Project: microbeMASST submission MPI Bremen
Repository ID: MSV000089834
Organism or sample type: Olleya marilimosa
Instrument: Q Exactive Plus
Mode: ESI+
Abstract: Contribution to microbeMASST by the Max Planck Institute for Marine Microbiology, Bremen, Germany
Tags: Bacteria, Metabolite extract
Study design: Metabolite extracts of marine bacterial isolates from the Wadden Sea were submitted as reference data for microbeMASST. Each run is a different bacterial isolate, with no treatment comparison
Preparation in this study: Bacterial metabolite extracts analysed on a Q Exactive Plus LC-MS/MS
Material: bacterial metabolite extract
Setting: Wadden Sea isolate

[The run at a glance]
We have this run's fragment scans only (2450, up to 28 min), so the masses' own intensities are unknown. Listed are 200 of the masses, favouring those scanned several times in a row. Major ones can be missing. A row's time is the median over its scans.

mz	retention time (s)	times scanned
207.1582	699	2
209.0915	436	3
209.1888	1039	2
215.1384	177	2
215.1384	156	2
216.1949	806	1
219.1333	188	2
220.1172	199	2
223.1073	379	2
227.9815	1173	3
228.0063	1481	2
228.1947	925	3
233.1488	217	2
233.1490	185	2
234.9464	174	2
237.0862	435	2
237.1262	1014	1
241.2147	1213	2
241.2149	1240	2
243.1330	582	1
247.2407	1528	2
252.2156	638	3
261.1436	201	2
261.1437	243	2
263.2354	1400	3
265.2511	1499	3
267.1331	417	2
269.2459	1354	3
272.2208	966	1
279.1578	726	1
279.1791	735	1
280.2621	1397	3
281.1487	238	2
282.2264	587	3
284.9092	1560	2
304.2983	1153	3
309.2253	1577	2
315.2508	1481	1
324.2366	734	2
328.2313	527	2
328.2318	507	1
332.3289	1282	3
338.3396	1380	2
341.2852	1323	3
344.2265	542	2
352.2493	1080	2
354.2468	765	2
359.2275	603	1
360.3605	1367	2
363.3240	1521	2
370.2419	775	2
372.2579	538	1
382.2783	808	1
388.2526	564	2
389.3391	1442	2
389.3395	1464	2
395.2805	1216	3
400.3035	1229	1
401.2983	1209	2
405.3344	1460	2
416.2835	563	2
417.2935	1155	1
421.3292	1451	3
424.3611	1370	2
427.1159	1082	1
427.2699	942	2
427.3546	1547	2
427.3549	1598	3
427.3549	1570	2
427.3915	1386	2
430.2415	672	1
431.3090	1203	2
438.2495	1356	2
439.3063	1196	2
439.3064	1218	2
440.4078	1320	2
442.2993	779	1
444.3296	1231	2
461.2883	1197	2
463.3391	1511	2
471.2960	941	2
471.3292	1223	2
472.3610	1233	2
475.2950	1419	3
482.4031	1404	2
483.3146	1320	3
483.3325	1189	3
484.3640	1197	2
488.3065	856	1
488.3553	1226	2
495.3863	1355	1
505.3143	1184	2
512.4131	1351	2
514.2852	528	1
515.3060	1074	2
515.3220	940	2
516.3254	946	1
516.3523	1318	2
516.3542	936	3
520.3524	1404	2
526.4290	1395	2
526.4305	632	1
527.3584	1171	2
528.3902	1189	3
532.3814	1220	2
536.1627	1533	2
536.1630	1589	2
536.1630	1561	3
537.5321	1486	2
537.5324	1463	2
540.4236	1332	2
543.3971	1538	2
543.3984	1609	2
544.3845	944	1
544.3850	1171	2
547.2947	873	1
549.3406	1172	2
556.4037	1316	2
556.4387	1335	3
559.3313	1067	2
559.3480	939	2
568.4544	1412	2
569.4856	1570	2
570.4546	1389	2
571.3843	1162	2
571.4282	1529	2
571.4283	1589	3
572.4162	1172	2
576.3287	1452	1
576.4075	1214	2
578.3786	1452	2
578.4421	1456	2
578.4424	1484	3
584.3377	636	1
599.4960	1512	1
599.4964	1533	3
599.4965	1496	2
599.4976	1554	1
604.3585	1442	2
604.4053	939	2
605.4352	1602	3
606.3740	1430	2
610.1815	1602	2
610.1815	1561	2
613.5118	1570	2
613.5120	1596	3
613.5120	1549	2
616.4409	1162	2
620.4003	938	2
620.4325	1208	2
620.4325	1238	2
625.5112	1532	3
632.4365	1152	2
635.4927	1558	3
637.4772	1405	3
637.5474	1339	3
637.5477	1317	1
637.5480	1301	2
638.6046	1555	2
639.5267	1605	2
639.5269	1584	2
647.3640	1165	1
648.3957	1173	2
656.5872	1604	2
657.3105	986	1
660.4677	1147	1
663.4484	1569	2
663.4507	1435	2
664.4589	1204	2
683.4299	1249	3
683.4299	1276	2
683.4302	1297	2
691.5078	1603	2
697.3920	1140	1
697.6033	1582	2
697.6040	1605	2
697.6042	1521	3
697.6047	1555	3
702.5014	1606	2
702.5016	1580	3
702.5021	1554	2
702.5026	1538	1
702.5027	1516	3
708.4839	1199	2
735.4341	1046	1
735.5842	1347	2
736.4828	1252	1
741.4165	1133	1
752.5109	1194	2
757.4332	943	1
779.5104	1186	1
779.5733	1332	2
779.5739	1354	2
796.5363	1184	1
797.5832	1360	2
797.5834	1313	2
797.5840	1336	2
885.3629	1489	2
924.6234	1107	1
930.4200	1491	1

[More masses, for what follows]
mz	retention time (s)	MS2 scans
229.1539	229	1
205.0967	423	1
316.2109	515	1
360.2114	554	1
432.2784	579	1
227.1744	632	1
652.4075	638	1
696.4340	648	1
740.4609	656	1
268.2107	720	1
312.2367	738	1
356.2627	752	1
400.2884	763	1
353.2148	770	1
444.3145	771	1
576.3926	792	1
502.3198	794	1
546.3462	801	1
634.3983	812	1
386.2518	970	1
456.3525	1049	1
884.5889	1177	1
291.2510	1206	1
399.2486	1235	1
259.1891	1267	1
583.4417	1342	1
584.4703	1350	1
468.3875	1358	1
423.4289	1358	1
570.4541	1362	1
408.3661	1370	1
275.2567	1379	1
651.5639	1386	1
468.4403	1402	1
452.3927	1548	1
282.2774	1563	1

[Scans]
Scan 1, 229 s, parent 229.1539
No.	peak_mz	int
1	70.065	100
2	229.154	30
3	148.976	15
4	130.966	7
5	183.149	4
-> Tentatively Pro-ile, CCC(C)C(NC(=O)C1CCCN1)C(=O)O or a related isomer (C11H20N2O3, [M+H]+).
Structure candidates for C11H20N2O3 [M+H]+, most likely first: Pro-ile, CCC(C)C(NC(=O)C1CCCN1)C(=O)O: 49%; none of these: 51%
Fragment ions: 70.065 C4H8N+; 229.154 C11H21N2O3+ precursor

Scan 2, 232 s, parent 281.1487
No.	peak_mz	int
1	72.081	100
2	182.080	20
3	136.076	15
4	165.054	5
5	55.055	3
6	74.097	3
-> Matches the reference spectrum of Val-Tyr. Formula C14H20N2O4, ion [M+H]+, structure CC(C)C(N)C(=O)NC(Cc1ccc(O)cc1)C(=O)O.
Fragment ions: 55.055 C4H7+; 72.081 C4H10N+ valine immonium; 136.076 C8H10NO+ tyrosine immonium; 165.054 C9H9O3+ (*C(Cc1ccc(O)cc1)C(=O)O); 182.080 C9H12NO3+ (*NC(Cc1ccc(O)cc1)C(=O)O)

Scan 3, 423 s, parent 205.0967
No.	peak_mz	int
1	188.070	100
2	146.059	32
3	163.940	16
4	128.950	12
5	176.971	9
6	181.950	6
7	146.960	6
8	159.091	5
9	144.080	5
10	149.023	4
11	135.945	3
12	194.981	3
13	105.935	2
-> Likely Tryptophan, NC(Cc1c[nH]c2ccccc12)C(=O)O (C11H12N2O2, [M+H]+). Class: Indoles and derivatives.
Structure candidates for C11H12N2O2 [M+H]+, most likely first: Tryptophan, NC(Cc1c[nH]c2ccccc12)C(=O)O: 81%; none of these: 19%
Fragment ions: 144.080 C10H10N+ loss of CH3NO2; 146.059 C9H8NO+ loss of C2H5NO; 159.091 C10H11N2+ tryptophan immonium; 188.070 C11H10NO2+ loss of NH3

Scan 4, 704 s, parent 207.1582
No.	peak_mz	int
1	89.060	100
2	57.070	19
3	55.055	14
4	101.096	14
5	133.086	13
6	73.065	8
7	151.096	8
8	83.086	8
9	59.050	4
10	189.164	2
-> [M+H]+ of C10H22O4: Triethylene glycol monobutyl ether, CCCCOCCOCCOCCO.
Structure candidates for C10H22O4 [M+H]+, most likely first: Triethylene glycol monobutyl ether, CCCCOCCOCCOCCO: 90%; none of these: 10%
Fragment ions: 55.055 C4H7+; 57.070 C4H9+ (*CCCC); 59.050 C3H7O+; 73.065 C4H9O+ (*OCCCC); 83.086 C6H11+; 89.060 C4H9O2+ (*CCOCCO); 101.096 C6H13O+ (*CCOCCCC); 133.086 C6H13O3+ (*CCOCCOCCO); 151.096 C6H15O4+ (*OCCOCCOCCO)

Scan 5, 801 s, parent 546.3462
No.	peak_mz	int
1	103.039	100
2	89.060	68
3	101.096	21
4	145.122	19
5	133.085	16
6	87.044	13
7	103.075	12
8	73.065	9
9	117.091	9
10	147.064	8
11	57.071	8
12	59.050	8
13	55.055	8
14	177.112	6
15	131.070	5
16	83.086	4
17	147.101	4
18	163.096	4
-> [M+NH4]+ of C24H48O12; best candidate, uncertain: CCCCOCCOCCOCCOCCOCCOCCOCCOCCOCCOCC(=O)O.
Structure candidates for C24H48O12 [M+NH4]+, most likely first: CCCCOCCOCCOCCOCCOCCOCCOCCOCCOCCOCC(=O)O: 66%; none of these: 34%
Fragment ions: 55.055 C4H7+; 57.071 C4H9+; 59.050 C3H7O+; 73.065 C4H9O+; 87.044 C4H7O2+; 89.060 C4H9O2+; 101.096 C6H13O+; 103.039 C4H7O3+; 103.075 C5H11O2+; 117.091 C6H13O2+; 131.070 C6H11O3+; 133.085 C6H13O3+; 145.122 C8H17O2+; 147.064 C6H11O4+; 177.112 C8H17O4+

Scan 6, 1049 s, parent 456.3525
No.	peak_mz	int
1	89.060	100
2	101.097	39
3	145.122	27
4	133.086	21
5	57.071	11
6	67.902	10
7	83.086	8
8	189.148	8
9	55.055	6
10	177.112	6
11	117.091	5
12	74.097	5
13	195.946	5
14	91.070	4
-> [M+NH4]+ of C22H46O8; best candidate, uncertain: CCCCOCCOCCOCCOCCOCCOCCOCCOCCCC.
Structure candidates for C22H46O8 [M+NH4]+, most likely first: CCCCOCCOCCOCCOCCOCCOCCOCCOCCCC: 64%; none of these: 36%
Fragment ions: 55.055 C4H7+; 57.071 C4H9+; 83.086 C6H11+; 89.060 C4H9O2+; 101.097 C6H13O+; 117.091 C6H13O2+; 133.086 C6H13O3+; 145.122 C8H17O2+; 177.112 C8H17O4+; 189.148 C10H21O3+

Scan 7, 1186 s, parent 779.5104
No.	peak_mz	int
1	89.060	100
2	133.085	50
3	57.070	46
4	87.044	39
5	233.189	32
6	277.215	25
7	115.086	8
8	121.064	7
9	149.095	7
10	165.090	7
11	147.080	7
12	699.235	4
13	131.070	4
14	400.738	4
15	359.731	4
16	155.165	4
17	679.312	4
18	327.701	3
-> [M+H]+ of C40H74O14; best candidate, uncertain: Triton X-100.13, CC(C)(C)CC(C)(C)c1ccc(OCCOCCOCCOCCOCCOCCOCCOCCOCCOCCOCCOCCOCCO)cc1. Class: Benzene and substituted derivatives.
Structure candidates for C40H74O14 [M+H]+, most likely first: Triton X-100.13, CC(C)(C)CC(C)(C)c1ccc(OCCOCCOCCOCCOCCOCCOCCOCCOCCOCCOCCOCCOCCO)cc1: 54%; CCCCCCCCc1ccc(OCCOCCOCCOCCOCCOCCOCCOCCOCCOCCOCCOCCOCCO)cc1: 5%; none of these: 41%
Fragment ions: 57.070 C4H9+; 87.044 C4H7O2+; 89.060 C4H9O2+; 121.064 C8H9O+; 133.085 C6H13O3+; 147.080 C10H11O+; 149.095 C10H13O+; 165.090 C10H13O2+; 233.189 C16H25O+; 277.215 C18H29O2+

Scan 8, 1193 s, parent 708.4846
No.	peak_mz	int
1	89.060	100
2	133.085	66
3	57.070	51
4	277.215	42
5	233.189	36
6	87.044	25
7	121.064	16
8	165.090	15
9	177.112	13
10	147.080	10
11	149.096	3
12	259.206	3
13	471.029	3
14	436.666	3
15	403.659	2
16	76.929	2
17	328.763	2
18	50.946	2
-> Likely Octoxynol-11, CC(C)(C)CC(C)(C)c1ccc(OCCOCCOCCOCCOCCOCCOCCOCCOCCOCCOCCO)cc1 (C36H66O12, [M+NH4]+). Class: Benzene and substituted derivatives.
Structure candidates for C36H66O12 [M+NH4]+, most likely first: Octoxynol-11, CC(C)(C)CC(C)(C)c1ccc(OCCOCCOCCOCCOCCOCCOCCOCCOCCOCCOCCO)cc1: 75%; CCCCCCCCc1ccc(OCCOCCOCCOCCOCCOCCOCCOCCOCCOCCOCCO)cc1: 3%; none of these: 22%
Fragment ions: 57.070 C4H9+ (*C(C)(C)C); 87.044 C4H7O2+; 89.060 C4H9O2+ (*CCOCCO); 121.064 C8H9O+; 133.085 C6H13O3+ (*CCOCCOCCO); 147.080 C10H11O+; 165.090 C10H13O2+; 177.112 C8H17O4+ (*CCOCCOCCOCCO); 233.189 C16H25O+ (*CCOc1ccc(C(C)(C)CC(C)(C)C)cc1); 277.215 C18H29O2+ (*CCOCCOc1ccc(C(C)(C)CC(C)(C)C)cc1)

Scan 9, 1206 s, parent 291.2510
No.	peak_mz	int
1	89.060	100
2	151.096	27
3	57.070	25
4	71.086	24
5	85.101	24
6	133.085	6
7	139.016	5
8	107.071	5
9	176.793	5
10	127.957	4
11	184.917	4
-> Tentatively 2-[2-(2-decoxyethoxy)ethoxy]ethanol, CCCCCCCCCCOCCOCCOCCO or a related isomer (C16H34O4, [M+H]+). Class: Organooxygen compounds.
Fragment ions: 57.070 C4H9+; 71.086 C5H11+; 85.101 C6H13+; 107.071 C4H11O3+; 151.096 C6H15O4+

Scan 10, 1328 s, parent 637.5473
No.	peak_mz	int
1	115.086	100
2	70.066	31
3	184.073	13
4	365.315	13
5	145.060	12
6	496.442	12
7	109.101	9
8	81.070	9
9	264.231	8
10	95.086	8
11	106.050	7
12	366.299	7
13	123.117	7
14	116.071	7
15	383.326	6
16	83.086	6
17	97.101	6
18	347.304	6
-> Tentatively CCCCCCC=CCCCCCCCC(=O)OC(CCCCCCCC)CCCCCCCC(=O)NC(CCCN)C(=O)O or a related isomer (C38H72N2O5, [M+H]+). Class: Carboxylic acids and derivatives.
Structure candidates for C38H72N2O5 [M+H]+, most likely first: CCCCCCC=CCCCCCCCC(=O)OC(CCCCCCCC)CCCCCCCC(=O)NC(CCCN)C(=O)O: 7%; CCCCCCCC=CCCCCCCCC(=O)OC(CCCCCCCC)CCCCCCC(=O)NC(CCCN)C(=O)O: 4%; CCCCCC=CCCCCCCCC(=O)OC(CCCCCCCCC)CCCCCCCC(=O)NC(CCCN)C(=O)O: 4%; none of these: 85%
Fragment ions: 70.066 C4H8N+; 81.070 C6H9+; 83.086 C6H11+; 95.086 C7H11+; 97.101 C7H13+; 106.050 C3H8NO3+; 109.101 C8H13+; 115.086 C5H11N2O+; 116.071 C5H10NO2+; 123.117 C9H15+; 145.060 C5H9N2O3+; 264.231 C17H30NO+; 347.304 C22H39N2O+; 365.315 C22H41N2O2+; 366.299 C22H40NO3+; 383.326 C22H43N2O3+

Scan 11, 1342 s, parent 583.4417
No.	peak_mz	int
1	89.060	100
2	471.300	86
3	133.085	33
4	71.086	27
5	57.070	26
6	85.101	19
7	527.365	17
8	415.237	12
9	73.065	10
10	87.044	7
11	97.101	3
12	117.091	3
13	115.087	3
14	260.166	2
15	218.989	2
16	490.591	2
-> Tentatively Polidocanol, CCCCCCCCCCCCOCCOCCOCCOCCOCCOCCOCCOCCOCCO or a related isomer (C30H62O10, [M+H]+). This scan alone may not settle the call.
Fragment ions: 57.070 C4H9+; 71.086 C5H11+; 73.065 C4H9O+; 85.101 C6H13+; 87.044 C4H7O2+; 89.060 C4H9O2+; 133.085 C6H13O3+

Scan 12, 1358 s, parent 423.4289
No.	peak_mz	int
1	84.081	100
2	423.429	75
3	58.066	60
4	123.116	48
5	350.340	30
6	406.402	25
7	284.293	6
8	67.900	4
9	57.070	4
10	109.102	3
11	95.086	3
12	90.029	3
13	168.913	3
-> [M+H]+ of C27H54N2O; probably N-(2,2,6,6-tetramethylpiperidin-4-yl)octadecanamide, CCCCCCCCCCCCCCCCCC(=O)NC1CC(C)(C)NC(C)(C)C1 or a near isomer. Class: Fatty Acyls.
Fragment ions: 58.066 C3H8N+; 84.081 C5H10N+; 123.116 C9H15+; 284.293 C18H38NO+; 350.340 C23H44NO+ loss of C4H11N; 406.402 C27H52NO+ loss of NH3; 423.429 C27H55N2O+ precursor

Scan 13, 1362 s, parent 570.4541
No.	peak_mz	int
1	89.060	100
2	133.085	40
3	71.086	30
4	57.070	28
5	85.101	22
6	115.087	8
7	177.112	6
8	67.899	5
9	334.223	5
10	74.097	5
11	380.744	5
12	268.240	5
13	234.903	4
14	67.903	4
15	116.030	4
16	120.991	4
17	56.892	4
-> Tentatively CCCCCCCCCCCCCOCCOCCOCCOCCOCCOCCOCCOCCO or a related isomer (C29H60O9, [M+NH4]+). Class: Organooxygen compounds.
Fragment ions: 57.070 C4H9+; 71.086 C5H11+; 85.101 C6H13+; 89.060 C4H9O2+; 133.085 C6H13O3+; 177.112 C8H17O4+

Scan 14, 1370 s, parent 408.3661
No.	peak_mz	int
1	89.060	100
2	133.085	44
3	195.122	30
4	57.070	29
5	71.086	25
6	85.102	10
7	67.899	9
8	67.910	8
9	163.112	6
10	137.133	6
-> Tentatively 2-[2-[2-(2-tetradecoxyethoxy)ethoxy]ethoxy]ethanol, CCCCCCCCCCCCCCOCCOCCOCCOCCO or a related isomer (C22H46O5, [M+NH4]+). Class: Organooxygen compounds.
Structure candidates for C22H46O5 [M+NH4]+, most likely first: 2-[2-[2-(2-tetradecoxyethoxy)ethoxy]ethoxy]ethanol, CCCCCCCCCCCCCCOCCOCCOCCOCCO: 39%; none of these: 61%
Fragment ions: 57.070 C4H9+; 71.086 C5H11+; 85.102 C6H13+; 137.133 C10H17+; 163.112 C11H15O+; 195.122 C8H19O5+

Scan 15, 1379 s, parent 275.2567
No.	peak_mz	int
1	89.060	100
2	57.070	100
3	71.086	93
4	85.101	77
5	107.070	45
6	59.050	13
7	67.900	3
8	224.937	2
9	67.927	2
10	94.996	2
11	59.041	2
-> [M+H]+ of C16H34O3; probably 2-(2-dodecoxyethoxy)ethanol, CCCCCCCCCCCCOCCOCCO or a near isomer.
Fragment ions: 57.070 C4H9+; 59.050 C3H7O+; 71.086 C5H11+; 85.101 C6H13+; 107.070 C4H11O3+

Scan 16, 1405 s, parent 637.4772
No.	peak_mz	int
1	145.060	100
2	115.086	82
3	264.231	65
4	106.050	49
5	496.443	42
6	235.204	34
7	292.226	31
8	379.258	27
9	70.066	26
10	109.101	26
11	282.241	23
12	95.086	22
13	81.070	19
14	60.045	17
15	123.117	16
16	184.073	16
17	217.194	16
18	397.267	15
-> Tentatively CCCCCC=CCCCCCCCC(=O)OC(C=CCCCCCC)CCCCCCC(=O)NCC(=O)NC(CO)C(=O)O or a related isomer (C36H64N2O7, [M+H]+).
Structure candidates for C36H64N2O7 [M+H]+, most likely first: CCCCCC=CCCCCCCCC(=O)OC(C=CCCCCCC)CCCCCCC(=O)NCC(=O)NC(CO)C(=O)O: 30%; CC(C)CCCCCCCC=CCCC(=O)OC(CC=CCCCCCCCC(C)C)CC(=O)NCC(=O)NC(CO)C(=O)O (in silico): 3%; none of these: 67%
Fragment ions: 60.045 C2H6NO+; 70.066 C4H8N+; 81.070 C6H9+; 95.086 C7H11+; 106.050 C3H8NO3+; 109.101 C8H13+; 115.086 C5H11N2O+; 123.117 C9H15+; 145.060 C5H9N2O3+; 217.194 C16H25+; 235.204 C16H27O+; 264.231 C17H30NO+; 282.241 C17H32NO2+; 292.226 C18H30NO2+; 379.258 C21H35N2O4+; 397.267 C21H37N2O5+

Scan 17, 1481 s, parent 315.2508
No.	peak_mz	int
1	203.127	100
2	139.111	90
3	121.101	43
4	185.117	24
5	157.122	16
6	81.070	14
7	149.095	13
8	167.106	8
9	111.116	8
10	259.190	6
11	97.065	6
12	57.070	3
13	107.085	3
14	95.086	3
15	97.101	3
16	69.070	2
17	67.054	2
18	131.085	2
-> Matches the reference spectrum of Dibutyl sebacate. Formula C18H34O4, ion [M+H]+, structure CCCCOC(=O)CCCCCCCCC(=O)OCCCC.
Fragment ions: 57.070 C4H9+ (*CCCC); 67.054 C5H7+; 69.070 C5H9+; 81.070 C6H9+; 95.086 C7H11+; 97.065 C6H9O+; 97.101 C7H13+; 107.085 C8H11+; 111.116 C8H15+; 121.101 C9H13+; 131.085 C10H11+; 139.111 C9H15O+; 149.095 C10H13O+; 157.122 C9H17O2+ (*CCCCC(=O)OCCCC); 167.106 C10H15O2+; 185.117 C10H17O3+; 203.127 C10H19O4+; 259.190 C14H27O4+ (*OC(=O)CCCCCCCCC(=O)OCCCC)

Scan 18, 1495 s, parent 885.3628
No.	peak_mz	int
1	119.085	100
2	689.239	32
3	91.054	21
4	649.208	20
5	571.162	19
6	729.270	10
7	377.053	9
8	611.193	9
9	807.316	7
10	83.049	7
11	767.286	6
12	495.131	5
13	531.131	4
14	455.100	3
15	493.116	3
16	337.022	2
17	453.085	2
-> [M+H]+ of C53H58O8P2; best candidate, uncertain: CC(C)(c1ccccc1)c1ccc(OP2(=O)OCC3(CO2)COP(=O)(Oc2ccc(C(C)(C)c4ccccc4)cc2C(C)(C)c2ccccc2)OC3)c(C(C)(C)c2ccccc2)c1.
Structure candidates for C53H58O8P2 [M+H]+, most likely first: CC(C)(c1ccccc1)c1ccc(OP2(=O)OCC3(CO2)COP(=O)(Oc2ccc(C(C)(C)c4ccccc4)cc2C(C)(C)c2ccccc2)OC3)c(C(C)(C)c2ccccc2)c1: 58%; none of these: 42%
Fragment ions: 83.049 C5H7O+; 91.054 C7H7+; 119.085 C9H11+; 377.053 C14H19O8P2+; 495.131 C23H29O8P2+; 531.131 C26H29O8P2+; 571.162 C29H33O8P2+; 611.193 C32H37O8P2+; 649.208 C35H39O8P2+; 689.239 C38H43O8P2+; 729.270 C41H47O8P2+; 807.316 C47H53O8P2+ loss of C6H6

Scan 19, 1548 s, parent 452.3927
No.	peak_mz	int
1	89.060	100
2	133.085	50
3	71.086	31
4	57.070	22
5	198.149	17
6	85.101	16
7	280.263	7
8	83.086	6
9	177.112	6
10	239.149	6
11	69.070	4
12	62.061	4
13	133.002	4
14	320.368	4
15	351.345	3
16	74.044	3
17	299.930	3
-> Tentatively CCCCCCCCCCCCCCOCCOCCOCCOCCOCCO or a related isomer (C24H50O6, [M+NH4]+). Class: Organooxygen compounds.
Structure candidates for C24H50O6 [M+NH4]+, most likely first: CCCCCCCCCCCCCCOCCOCCOCCOCCOCCO: 37%; none of these: 63%
Fragment ions: 57.070 C4H9+; 69.070 C5H9+; 71.086 C5H11+; 83.086 C6H11+; 85.101 C6H13+; 198.149 C11H20NO2+; 239.149 C10H23O6+

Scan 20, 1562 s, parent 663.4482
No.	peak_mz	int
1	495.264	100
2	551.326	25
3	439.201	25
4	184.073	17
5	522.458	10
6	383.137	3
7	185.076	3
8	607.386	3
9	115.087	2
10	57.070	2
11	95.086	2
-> [M+H]+, C42H63O4P, CC(C)(C)c1ccc(OP(=O)(Oc2ccc(C(C)(C)C)cc2C(C)(C)C)Oc2ccc(C(C)(C)C)cc2C(C)(C)C)c(C(C)(C)C)c1, Tris(2,4-di-tert-butylphenyl)phosphate [level 2].
Fragment ions: 439.201 C26H32O4P+; 495.264 C30H40O4P+; 551.326 C34H48O4P+; 607.386 C38H56O4P+ loss of C4H8

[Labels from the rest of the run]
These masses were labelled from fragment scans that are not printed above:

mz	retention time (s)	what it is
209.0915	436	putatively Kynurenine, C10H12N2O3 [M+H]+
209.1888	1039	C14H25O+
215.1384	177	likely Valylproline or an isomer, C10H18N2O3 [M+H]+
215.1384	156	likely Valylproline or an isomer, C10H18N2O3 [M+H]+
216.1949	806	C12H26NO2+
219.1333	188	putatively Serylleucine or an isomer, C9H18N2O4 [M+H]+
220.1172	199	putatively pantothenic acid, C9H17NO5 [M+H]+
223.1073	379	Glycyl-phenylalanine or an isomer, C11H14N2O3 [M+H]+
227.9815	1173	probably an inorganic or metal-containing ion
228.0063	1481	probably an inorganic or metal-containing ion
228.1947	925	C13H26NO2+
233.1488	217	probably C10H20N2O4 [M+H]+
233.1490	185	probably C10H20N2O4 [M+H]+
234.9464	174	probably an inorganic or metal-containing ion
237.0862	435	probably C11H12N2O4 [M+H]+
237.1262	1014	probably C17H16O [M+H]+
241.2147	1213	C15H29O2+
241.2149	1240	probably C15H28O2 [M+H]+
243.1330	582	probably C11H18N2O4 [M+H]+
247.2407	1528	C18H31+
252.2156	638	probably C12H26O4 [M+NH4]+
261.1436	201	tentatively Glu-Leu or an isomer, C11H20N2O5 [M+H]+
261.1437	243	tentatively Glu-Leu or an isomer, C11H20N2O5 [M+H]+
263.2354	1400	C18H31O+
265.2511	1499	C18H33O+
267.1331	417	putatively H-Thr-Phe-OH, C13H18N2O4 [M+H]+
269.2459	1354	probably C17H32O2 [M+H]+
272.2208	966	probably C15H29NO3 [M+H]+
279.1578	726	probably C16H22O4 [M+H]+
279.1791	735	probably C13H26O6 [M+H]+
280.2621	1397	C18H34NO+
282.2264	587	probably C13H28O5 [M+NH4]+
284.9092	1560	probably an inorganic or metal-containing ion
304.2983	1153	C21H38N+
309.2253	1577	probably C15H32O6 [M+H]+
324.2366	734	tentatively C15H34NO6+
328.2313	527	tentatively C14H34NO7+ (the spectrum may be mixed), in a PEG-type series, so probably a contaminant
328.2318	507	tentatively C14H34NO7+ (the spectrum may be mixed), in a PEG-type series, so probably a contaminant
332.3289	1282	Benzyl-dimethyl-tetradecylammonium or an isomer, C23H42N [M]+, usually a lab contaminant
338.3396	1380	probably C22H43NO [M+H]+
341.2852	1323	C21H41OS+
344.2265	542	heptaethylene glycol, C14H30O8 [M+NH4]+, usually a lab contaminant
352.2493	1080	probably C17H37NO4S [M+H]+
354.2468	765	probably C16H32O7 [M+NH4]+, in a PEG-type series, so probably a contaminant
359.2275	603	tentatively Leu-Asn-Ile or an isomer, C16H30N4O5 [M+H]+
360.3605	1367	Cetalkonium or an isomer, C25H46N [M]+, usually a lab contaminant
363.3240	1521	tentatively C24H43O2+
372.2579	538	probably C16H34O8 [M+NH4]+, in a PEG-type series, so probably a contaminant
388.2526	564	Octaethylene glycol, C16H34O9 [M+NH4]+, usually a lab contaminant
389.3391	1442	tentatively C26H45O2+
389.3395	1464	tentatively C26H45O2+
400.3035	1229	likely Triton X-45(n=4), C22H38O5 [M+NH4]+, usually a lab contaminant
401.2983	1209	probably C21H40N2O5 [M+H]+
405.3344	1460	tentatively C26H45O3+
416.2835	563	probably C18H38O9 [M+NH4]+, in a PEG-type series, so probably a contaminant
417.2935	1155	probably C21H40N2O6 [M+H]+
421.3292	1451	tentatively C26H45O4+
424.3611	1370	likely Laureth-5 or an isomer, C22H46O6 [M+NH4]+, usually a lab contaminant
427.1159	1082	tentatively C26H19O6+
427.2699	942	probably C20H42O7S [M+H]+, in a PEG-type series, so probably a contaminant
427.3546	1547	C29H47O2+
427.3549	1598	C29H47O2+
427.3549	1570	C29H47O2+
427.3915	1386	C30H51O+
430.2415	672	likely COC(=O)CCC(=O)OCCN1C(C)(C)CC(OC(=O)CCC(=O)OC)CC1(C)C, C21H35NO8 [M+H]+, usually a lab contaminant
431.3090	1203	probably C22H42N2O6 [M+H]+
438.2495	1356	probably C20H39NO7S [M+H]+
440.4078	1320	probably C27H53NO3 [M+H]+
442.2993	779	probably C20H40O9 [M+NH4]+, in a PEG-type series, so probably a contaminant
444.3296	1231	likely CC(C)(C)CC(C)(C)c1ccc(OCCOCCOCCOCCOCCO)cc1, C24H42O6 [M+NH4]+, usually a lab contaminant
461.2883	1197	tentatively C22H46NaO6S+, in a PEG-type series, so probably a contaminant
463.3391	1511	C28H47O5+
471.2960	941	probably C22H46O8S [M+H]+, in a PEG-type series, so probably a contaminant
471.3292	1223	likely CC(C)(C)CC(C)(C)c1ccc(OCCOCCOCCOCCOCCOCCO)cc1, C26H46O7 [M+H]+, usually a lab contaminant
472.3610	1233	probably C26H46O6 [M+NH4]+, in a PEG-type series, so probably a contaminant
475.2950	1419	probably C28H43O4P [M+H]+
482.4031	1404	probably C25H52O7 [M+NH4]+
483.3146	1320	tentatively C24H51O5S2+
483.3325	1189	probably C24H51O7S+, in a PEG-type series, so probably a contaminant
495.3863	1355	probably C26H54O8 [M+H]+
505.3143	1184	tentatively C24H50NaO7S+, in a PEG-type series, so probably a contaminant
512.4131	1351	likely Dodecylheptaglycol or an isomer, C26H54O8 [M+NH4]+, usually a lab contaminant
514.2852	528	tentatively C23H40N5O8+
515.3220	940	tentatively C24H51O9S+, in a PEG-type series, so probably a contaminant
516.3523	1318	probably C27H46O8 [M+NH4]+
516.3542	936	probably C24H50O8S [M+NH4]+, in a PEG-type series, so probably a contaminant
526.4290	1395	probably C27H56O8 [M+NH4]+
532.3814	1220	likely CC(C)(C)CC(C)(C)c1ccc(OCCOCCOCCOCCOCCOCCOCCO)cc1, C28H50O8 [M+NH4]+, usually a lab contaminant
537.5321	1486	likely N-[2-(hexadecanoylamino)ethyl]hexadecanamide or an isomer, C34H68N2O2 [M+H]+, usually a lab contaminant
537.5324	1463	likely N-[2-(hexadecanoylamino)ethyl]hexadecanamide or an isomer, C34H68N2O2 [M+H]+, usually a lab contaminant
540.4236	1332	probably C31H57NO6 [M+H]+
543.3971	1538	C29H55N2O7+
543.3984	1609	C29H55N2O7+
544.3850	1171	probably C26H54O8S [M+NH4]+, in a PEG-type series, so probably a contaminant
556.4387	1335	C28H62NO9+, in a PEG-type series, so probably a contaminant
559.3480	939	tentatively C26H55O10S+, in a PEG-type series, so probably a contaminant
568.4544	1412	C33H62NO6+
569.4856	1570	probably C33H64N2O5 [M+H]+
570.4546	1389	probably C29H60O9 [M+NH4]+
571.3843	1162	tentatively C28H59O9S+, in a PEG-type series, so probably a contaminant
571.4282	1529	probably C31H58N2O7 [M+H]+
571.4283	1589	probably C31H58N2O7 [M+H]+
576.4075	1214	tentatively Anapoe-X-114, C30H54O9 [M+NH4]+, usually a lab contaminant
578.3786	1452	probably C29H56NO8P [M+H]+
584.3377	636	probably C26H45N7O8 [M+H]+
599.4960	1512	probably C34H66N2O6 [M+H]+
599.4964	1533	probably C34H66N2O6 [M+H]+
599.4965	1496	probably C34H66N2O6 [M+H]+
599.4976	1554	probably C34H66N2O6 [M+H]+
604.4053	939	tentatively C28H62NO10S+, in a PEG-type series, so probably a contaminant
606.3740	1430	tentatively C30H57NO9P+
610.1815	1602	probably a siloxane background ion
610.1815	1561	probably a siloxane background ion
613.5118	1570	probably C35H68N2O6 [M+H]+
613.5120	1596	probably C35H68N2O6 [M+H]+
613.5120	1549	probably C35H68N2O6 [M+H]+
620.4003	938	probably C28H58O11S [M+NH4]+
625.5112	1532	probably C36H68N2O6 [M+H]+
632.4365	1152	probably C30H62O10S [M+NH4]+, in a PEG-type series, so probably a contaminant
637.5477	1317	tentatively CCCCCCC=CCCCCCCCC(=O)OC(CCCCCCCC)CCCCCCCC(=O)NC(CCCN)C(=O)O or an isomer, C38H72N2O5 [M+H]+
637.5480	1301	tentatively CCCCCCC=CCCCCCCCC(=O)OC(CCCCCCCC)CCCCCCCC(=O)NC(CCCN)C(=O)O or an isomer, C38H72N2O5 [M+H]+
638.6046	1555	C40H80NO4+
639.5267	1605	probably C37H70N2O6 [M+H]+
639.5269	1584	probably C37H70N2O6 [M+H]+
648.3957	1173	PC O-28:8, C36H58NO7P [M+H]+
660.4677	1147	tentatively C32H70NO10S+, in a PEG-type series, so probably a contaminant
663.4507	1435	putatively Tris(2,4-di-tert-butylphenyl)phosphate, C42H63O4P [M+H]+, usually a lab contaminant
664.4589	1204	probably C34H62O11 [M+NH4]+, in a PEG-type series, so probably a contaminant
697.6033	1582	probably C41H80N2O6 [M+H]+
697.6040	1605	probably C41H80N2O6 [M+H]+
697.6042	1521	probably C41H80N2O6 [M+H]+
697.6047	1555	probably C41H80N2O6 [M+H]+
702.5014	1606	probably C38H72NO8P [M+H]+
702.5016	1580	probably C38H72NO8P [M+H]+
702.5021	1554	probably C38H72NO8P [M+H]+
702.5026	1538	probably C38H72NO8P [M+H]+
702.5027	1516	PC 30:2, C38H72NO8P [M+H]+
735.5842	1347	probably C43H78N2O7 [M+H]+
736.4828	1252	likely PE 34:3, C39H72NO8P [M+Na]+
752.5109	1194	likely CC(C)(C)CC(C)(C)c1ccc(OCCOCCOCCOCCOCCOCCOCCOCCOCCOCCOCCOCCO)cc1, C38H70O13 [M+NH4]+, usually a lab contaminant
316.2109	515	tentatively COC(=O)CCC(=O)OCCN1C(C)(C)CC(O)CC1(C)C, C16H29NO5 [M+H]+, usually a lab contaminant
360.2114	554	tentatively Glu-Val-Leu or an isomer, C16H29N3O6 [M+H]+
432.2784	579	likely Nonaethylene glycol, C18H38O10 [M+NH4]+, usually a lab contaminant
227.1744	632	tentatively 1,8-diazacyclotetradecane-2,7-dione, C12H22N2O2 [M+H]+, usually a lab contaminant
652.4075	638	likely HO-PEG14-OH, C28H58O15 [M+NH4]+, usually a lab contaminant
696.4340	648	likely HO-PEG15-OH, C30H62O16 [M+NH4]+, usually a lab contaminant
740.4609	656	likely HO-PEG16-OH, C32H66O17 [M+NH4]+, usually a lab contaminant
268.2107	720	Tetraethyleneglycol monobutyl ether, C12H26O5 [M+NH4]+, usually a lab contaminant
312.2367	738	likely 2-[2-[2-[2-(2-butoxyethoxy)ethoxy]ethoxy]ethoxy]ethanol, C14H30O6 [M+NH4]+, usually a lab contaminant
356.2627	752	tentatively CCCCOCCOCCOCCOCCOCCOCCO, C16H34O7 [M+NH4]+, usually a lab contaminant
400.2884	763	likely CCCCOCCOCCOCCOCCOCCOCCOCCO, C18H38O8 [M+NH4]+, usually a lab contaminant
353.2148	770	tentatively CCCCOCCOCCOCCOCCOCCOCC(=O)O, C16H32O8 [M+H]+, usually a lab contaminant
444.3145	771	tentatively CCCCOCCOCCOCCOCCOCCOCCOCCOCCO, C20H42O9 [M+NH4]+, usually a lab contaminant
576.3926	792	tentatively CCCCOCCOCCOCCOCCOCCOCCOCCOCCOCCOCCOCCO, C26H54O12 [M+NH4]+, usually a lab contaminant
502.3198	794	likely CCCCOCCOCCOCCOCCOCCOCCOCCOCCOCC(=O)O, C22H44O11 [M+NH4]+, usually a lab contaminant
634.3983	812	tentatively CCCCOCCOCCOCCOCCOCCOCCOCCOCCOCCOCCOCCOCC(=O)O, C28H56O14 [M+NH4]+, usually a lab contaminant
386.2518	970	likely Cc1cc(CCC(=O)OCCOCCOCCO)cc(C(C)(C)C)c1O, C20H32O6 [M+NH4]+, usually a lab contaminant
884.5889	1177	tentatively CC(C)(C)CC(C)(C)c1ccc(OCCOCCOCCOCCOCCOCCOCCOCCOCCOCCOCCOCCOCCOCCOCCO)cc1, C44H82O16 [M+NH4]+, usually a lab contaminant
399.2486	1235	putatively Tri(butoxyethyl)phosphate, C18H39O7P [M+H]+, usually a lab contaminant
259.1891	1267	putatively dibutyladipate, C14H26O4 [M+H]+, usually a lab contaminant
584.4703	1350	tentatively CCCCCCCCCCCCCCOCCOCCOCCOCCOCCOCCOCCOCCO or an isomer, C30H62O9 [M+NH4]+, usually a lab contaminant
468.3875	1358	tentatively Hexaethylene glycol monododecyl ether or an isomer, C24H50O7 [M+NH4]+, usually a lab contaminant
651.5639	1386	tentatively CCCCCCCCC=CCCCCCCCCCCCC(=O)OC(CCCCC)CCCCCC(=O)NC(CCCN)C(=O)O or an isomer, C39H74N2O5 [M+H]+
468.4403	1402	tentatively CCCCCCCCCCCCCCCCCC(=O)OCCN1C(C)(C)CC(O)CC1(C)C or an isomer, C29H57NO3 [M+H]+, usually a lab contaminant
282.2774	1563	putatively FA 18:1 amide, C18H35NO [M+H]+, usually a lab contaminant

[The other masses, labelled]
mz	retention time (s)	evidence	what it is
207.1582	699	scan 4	Triethylene glycol monobutyl ether, C10H22O4 [M+H]+, usually a lab contaminant
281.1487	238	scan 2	putatively Val-Tyr, C14H20N2O4 [M+H]+
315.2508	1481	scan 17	putatively Dibutyl sebacate, C18H34O4 [M+H]+, usually a lab contaminant
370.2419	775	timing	probably [M+NH4]+ of the molecule that gives 353.2148 (tentatively CCCCOCCOCCOCCOCCOCCOCC(=O)O), usually a lab contaminant
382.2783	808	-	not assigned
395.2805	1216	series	likely a PEG-type polymer or detergent, in a series 44.026 Da apart in neutral mass
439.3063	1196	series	likely a PEG-type polymer or detergent, in a series 44.026 Da apart in neutral mass
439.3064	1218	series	likely a PEG-type polymer or detergent, in a series 44.026 Da apart in neutral mass
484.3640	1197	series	likely a PEG-type polymer or detergent, in a series 44.026 Da apart in neutral mass
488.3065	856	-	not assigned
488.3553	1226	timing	probably [M+NH4]+ of the molecule that gives 471.3292 (C26H46O7), usually a lab contaminant
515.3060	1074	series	likely a PEG-type polymer or detergent, in a series 44.026 Da apart in neutral mass
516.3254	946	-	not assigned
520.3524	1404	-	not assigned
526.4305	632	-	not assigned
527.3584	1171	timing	probably [M+H]+ of the molecule that gives 544.3850 (C26H54O8S), in a PEG-type series, so probably a contaminant
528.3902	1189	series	likely a PEG-type polymer or detergent, in a series 44.026 Da apart in neutral mass
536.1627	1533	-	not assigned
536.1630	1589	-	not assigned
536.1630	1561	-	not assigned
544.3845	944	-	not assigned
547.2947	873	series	likely a PEG-type polymer or detergent, in a series 44.026 Da apart in neutral mass
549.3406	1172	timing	probably [M+Na]+ of the molecule that gives 544.3850 (C26H54O8S), in a PEG-type series, so probably a contaminant
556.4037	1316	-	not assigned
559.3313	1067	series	likely a PEG-type polymer or detergent, in a series 44.026 Da apart in neutral mass
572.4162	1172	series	likely a PEG-type polymer or detergent, in a series 44.026 Da apart in neutral mass
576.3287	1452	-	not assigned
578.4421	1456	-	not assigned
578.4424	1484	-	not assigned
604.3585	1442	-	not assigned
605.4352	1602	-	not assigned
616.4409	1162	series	likely a PEG-type polymer or detergent, in a series 44.026 Da apart in neutral mass
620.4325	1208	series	likely a PEG-type polymer or detergent, in a series 44.026 Da apart in neutral mass
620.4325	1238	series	likely a PEG-type polymer or detergent, in a series 44.026 Da apart in neutral mass
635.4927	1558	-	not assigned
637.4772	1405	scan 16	tentatively CCCCCC=CCCCCCCCC(=O)OC(C=CCCCCCC)CCCCCCC(=O)NCC(=O)NC(CO)C(=O)O or an isomer, C36H64N2O7 [M+H]+
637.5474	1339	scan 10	tentatively CCCCCCC=CCCCCCCCC(=O)OC(CCCCCCCC)CCCCCCCC(=O)NC(CCCN)C(=O)O or an isomer, C38H72N2O5 [M+H]+
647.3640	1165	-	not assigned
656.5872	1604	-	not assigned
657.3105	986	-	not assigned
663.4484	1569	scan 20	putatively Tris(2,4-di-tert-butylphenyl)phosphate, C42H63O4P [M+H]+, usually a lab contaminant
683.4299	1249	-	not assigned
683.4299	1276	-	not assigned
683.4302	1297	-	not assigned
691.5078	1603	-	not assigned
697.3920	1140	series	likely a PEG-type polymer or detergent, in a series 44.026 Da apart in neutral mass
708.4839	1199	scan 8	likely Octoxynol-11, C36H66O12 [M+NH4]+, usually a lab contaminant
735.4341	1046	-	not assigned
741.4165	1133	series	likely a PEG-type polymer or detergent, in a series 44.026 Da apart in neutral mass
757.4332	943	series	likely a PEG-type polymer or detergent, in a series 44.026 Da apart in neutral mass
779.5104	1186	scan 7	tentatively Triton X-100.13, C40H74O14 [M+H]+, usually a lab contaminant
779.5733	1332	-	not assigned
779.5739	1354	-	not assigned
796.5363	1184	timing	probably [M+NH4]+ of the molecule that gives 779.5104 (tentatively Triton X-100.13), usually a lab contaminant
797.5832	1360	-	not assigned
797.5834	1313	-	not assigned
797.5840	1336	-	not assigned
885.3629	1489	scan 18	tentatively CC(C)(c1ccccc1)c1ccc(OP2(=O)OCC3(CO2)COP(=O)(Oc2ccc(C(C)(C)c4ccccc4)cc2C(C)(C)c2ccccc2)OC3)c(C(C)(C)c2ccccc2)c1, C53H58O8P2 [M+H]+, usually a lab contaminant
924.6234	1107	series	likely a PEG-type polymer or detergent, in a series 44.026 Da apart in neutral mass
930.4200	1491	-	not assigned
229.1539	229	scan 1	tentatively Pro-ile or an isomer, C11H20N2O3 [M+H]+
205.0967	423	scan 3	likely Tryptophan, C11H12N2O2 [M+H]+
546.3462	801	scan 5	tentatively CCCCOCCOCCOCCOCCOCCOCCOCCOCCOCCOCC(=O)O, C24H48O12 [M+NH4]+, usually a lab contaminant
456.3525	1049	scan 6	tentatively CCCCOCCOCCOCCOCCOCCOCCOCCOCCCC, C22H46O8 [M+NH4]+, usually a lab contaminant
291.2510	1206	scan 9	tentatively 2-[2-(2-decoxyethoxy)ethoxy]ethanol or an isomer, C16H34O4 [M+H]+, usually a lab contaminant
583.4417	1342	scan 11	tentatively Polidocanol or an isomer, C30H62O10 [M+H]+, usually a lab contaminant
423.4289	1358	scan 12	likely N-(2,2,6,6-tetramethylpiperidin-4-yl)octadecanamide or an isomer, C27H54N2O [M+H]+, usually a lab contaminant
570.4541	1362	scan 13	tentatively CCCCCCCCCCCCCOCCOCCOCCOCCOCCOCCOCCOCCO or an isomer, C29H60O9 [M+NH4]+, usually a lab contaminant
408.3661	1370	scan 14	tentatively 2-[2-[2-(2-tetradecoxyethoxy)ethoxy]ethoxy]ethanol or an isomer, C22H46O5 [M+NH4]+, usually a lab contaminant
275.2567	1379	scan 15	likely 2-(2-dodecoxyethoxy)ethanol or an isomer, C16H34O3 [M+H]+, usually a lab contaminant
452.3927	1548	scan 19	tentatively CCCCCCCCCCCCCCOCCOCCOCCOCCOCCO or an isomer, C24H50O6 [M+NH4]+, usually a lab contaminant

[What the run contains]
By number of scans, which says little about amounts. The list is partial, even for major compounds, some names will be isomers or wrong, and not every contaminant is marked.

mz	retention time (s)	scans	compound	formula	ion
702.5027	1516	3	PC 30:2	C38H72NO8P	[M+H]+
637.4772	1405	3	tentatively CCCCCC=CCCCCCCCC(=O)OC(C=CCCCCCC)CCCCCCC(=O)NCC(=O)NC(CO)C(=O)O or an isomer	C36H64N2O7	[M+H]+
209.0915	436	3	putatively Kynurenine	C10H12N2O3	[M+H]+
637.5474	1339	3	tentatively CCCCCCC=CCCCCCCCC(=O)OC(CCCCCCCC)CCCCCCCC(=O)NC(CCCN)C(=O)O or an isomer	C38H72N2O5	[M+H]+
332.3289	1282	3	Benzyl-dimethyl-tetradecylammonium or an isomer, usually a lab contaminant	C23H42N	[M]+
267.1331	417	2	putatively H-Thr-Phe-OH	C13H18N2O4	[M+H]+
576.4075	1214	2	tentatively Anapoe-X-114, usually a lab contaminant	C30H54O9	[M+NH4]+
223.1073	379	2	Glycyl-phenylalanine or an isomer	C11H14N2O3	[M+H]+
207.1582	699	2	Triethylene glycol monobutyl ether, usually a lab contaminant	C10H22O4	[M+H]+
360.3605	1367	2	Cetalkonium or an isomer, usually a lab contaminant	C25H46N	[M]+
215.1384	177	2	likely Valylproline or an isomer	C10H18N2O3	[M+H]+
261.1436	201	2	tentatively Glu-Leu or an isomer	C11H20N2O5	[M+H]+
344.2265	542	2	heptaethylene glycol, usually a lab contaminant	C14H30O8	[M+NH4]+
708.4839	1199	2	likely Octoxynol-11, usually a lab contaminant	C36H66O12	[M+NH4]+
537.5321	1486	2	likely N-[2-(hexadecanoylamino)ethyl]hexadecanamide or an isomer, usually a lab contaminant	C34H68N2O2	[M+H]+
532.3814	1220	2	likely CC(C)(C)CC(C)(C)c1ccc(OCCOCCOCCOCCOCCOCCOCCO)cc1, usually a lab contaminant	C28H50O8	[M+NH4]+
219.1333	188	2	putatively Serylleucine or an isomer	C9H18N2O4	[M+H]+
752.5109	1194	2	likely CC(C)(C)CC(C)(C)c1ccc(OCCOCCOCCOCCOCCOCCOCCOCCOCCOCCOCCOCCO)cc1, usually a lab contaminant	C38H70O13	[M+NH4]+
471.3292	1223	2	likely CC(C)(C)CC(C)(C)c1ccc(OCCOCCOCCOCCOCCOCCO)cc1, usually a lab contaminant	C26H46O7	[M+H]+
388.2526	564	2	Octaethylene glycol, usually a lab contaminant	C16H34O9	[M+NH4]+
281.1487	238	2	putatively Val-Tyr	C14H20N2O4	[M+H]+
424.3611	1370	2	likely Laureth-5 or an isomer, usually a lab contaminant	C22H46O6	[M+NH4]+
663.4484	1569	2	putatively Tris(2,4-di-tert-butylphenyl)phosphate, usually a lab contaminant	C42H63O4P	[M+H]+
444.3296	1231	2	likely CC(C)(C)CC(C)(C)c1ccc(OCCOCCOCCOCCOCCO)cc1, usually a lab contaminant	C24H42O6	[M+NH4]+
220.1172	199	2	putatively pantothenic acid	C9H17NO5	[M+H]+
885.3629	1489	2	tentatively CC(C)(c1ccccc1)c1ccc(OP2(=O)OCC3(CO2)COP(=O)(Oc2ccc(C(C)(C)c4ccccc4)cc2C(C)(C)c2ccccc2)OC3)c(C(C)(C)c2ccccc2)c1, usually a lab contaminant	C53H58O8P2	[M+H]+
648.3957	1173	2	PC O-28:8	C36H58NO7P	[M+H]+
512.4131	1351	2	likely Dodecylheptaglycol or an isomer, usually a lab contaminant	C26H54O8	[M+NH4]+
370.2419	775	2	tentatively CCCCOCCOCCOCCOCCOCCOCC(=O)O, usually a lab contaminant	C16H32O8	probably [M+NH4]+
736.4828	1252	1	likely PE 34:3	C39H72NO8P	[M+Na]+
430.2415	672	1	likely COC(=O)CCC(=O)OCCN1C(C)(C)CC(OC(=O)CCC(=O)OC)CC1(C)C, usually a lab contaminant	C21H35NO8	[M+H]+
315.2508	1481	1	putatively Dibutyl sebacate, usually a lab contaminant	C18H34O4	[M+H]+
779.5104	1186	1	tentatively Triton X-100.13, usually a lab contaminant	C40H74O14	[M+H]+
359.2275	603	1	tentatively Leu-Asn-Ile or an isomer	C16H30N4O5	[M+H]+
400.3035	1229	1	likely Triton X-45(n=4), usually a lab contaminant	C22H38O5	[M+NH4]+
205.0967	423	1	likely Tryptophan	C11H12N2O2	[M+H]+
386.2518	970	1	likely Cc1cc(CCC(=O)OCCOCCOCCO)cc(C(C)(C)C)c1O, usually a lab contaminant	C20H32O6	[M+NH4]+
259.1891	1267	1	putatively dibutyladipate, usually a lab contaminant	C14H26O4	[M+H]+
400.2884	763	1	likely CCCCOCCOCCOCCOCCOCCOCCOCCO, usually a lab contaminant	C18H38O8	[M+NH4]+
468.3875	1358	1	tentatively Hexaethylene glycol monododecyl ether or an isomer, usually a lab contaminant	C24H50O7	[M+NH4]+
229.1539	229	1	tentatively Pro-ile or an isomer	C11H20N2O3	[M+H]+
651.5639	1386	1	tentatively CCCCCCCCC=CCCCCCCCCCCCC(=O)OC(CCCCC)CCCCCC(=O)NC(CCCN)C(=O)O or an isomer	C39H74N2O5	[M+H]+
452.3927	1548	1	tentatively CCCCCCCCCCCCCCOCCOCCOCCOCCOCCO or an isomer, usually a lab contaminant	C24H50O6	[M+NH4]+
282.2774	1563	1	putatively FA 18:1 amide, usually a lab contaminant	C18H35NO	[M+H]+
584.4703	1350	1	tentatively CCCCCCCCCCCCCCOCCOCCOCCOCCOCCOCCOCCOCCO or an isomer, usually a lab contaminant	C30H62O9	[M+NH4]+
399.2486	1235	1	putatively Tri(butoxyethyl)phosphate, usually a lab contaminant	C18H39O7P	[M+H]+
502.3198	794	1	likely CCCCOCCOCCOCCOCCOCCOCCOCCOCCOCC(=O)O, usually a lab contaminant	C22H44O11	[M+NH4]+
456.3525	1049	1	tentatively CCCCOCCOCCOCCOCCOCCOCCOCCOCCCC, usually a lab contaminant	C22H46O8	[M+NH4]+
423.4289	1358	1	likely N-(2,2,6,6-tetramethylpiperidin-4-yl)octadecanamide or an isomer, usually a lab contaminant	C27H54N2O	[M+H]+
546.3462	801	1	tentatively CCCCOCCOCCOCCOCCOCCOCCOCCOCCOCCOCC(=O)O, usually a lab contaminant	C24H48O12	[M+NH4]+
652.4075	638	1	likely HO-PEG14-OH, usually a lab contaminant	C28H58O15	[M+NH4]+
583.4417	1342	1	tentatively Polidocanol or an isomer, usually a lab contaminant	C30H62O10	[M+H]+
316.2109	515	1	tentatively COC(=O)CCC(=O)OCCN1C(C)(C)CC(O)CC1(C)C, usually a lab contaminant	C16H29NO5	[M+H]+
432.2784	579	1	likely Nonaethylene glycol, usually a lab contaminant	C18H38O10	[M+NH4]+
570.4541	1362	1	tentatively CCCCCCCCCCCCCOCCOCCOCCOCCOCCOCCOCCOCCO or an isomer, usually a lab contaminant	C29H60O9	[M+NH4]+
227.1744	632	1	tentatively 1,8-diazacyclotetradecane-2,7-dione, usually a lab contaminant	C12H22N2O2	[M+H]+
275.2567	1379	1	likely 2-(2-dodecoxyethoxy)ethanol or an isomer, usually a lab contaminant	C16H34O3	[M+H]+
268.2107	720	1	Tetraethyleneglycol monobutyl ether, usually a lab contaminant	C12H26O5	[M+NH4]+
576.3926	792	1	tentatively CCCCOCCOCCOCCOCCOCCOCCOCCOCCOCCOCCOCCO, usually a lab contaminant	C26H54O12	[M+NH4]+
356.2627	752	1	tentatively CCCCOCCOCCOCCOCCOCCOCCO, usually a lab contaminant	C16H34O7	[M+NH4]+
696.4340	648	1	likely HO-PEG15-OH, usually a lab contaminant	C30H62O16	[M+NH4]+
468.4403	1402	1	tentatively CCCCCCCCCCCCCCCCCC(=O)OCCN1C(C)(C)CC(O)CC1(C)C or an isomer, usually a lab contaminant	C29H57NO3	[M+H]+
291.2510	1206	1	tentatively 2-[2-(2-decoxyethoxy)ethoxy]ethanol or an isomer, usually a lab contaminant	C16H34O4	[M+H]+
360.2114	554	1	tentatively Glu-Val-Leu or an isomer	C16H29N3O6	[M+H]+
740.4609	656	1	likely HO-PEG16-OH, usually a lab contaminant	C32H66O17	[M+NH4]+
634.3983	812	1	tentatively CCCCOCCOCCOCCOCCOCCOCCOCCOCCOCCOCCOCCOCC(=O)O, usually a lab contaminant	C28H56O14	[M+NH4]+
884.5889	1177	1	tentatively CC(C)(C)CC(C)(C)c1ccc(OCCOCCOCCOCCOCCOCCOCCOCCOCCOCCOCCOCCOCCOCCOCCO)cc1, usually a lab contaminant	C44H82O16	[M+NH4]+
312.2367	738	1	likely 2-[2-[2-[2-(2-butoxyethoxy)ethoxy]ethoxy]ethoxy]ethanol, usually a lab contaminant	C14H30O6	[M+NH4]+
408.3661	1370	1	tentatively 2-[2-[2-(2-tetradecoxyethoxy)ethoxy]ethoxy]ethanol or an isomer, usually a lab contaminant	C22H46O5	[M+NH4]+
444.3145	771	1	tentatively CCCCOCCOCCOCCOCCOCCOCCOCCOCCO, usually a lab contaminant	C20H42O9	[M+NH4]+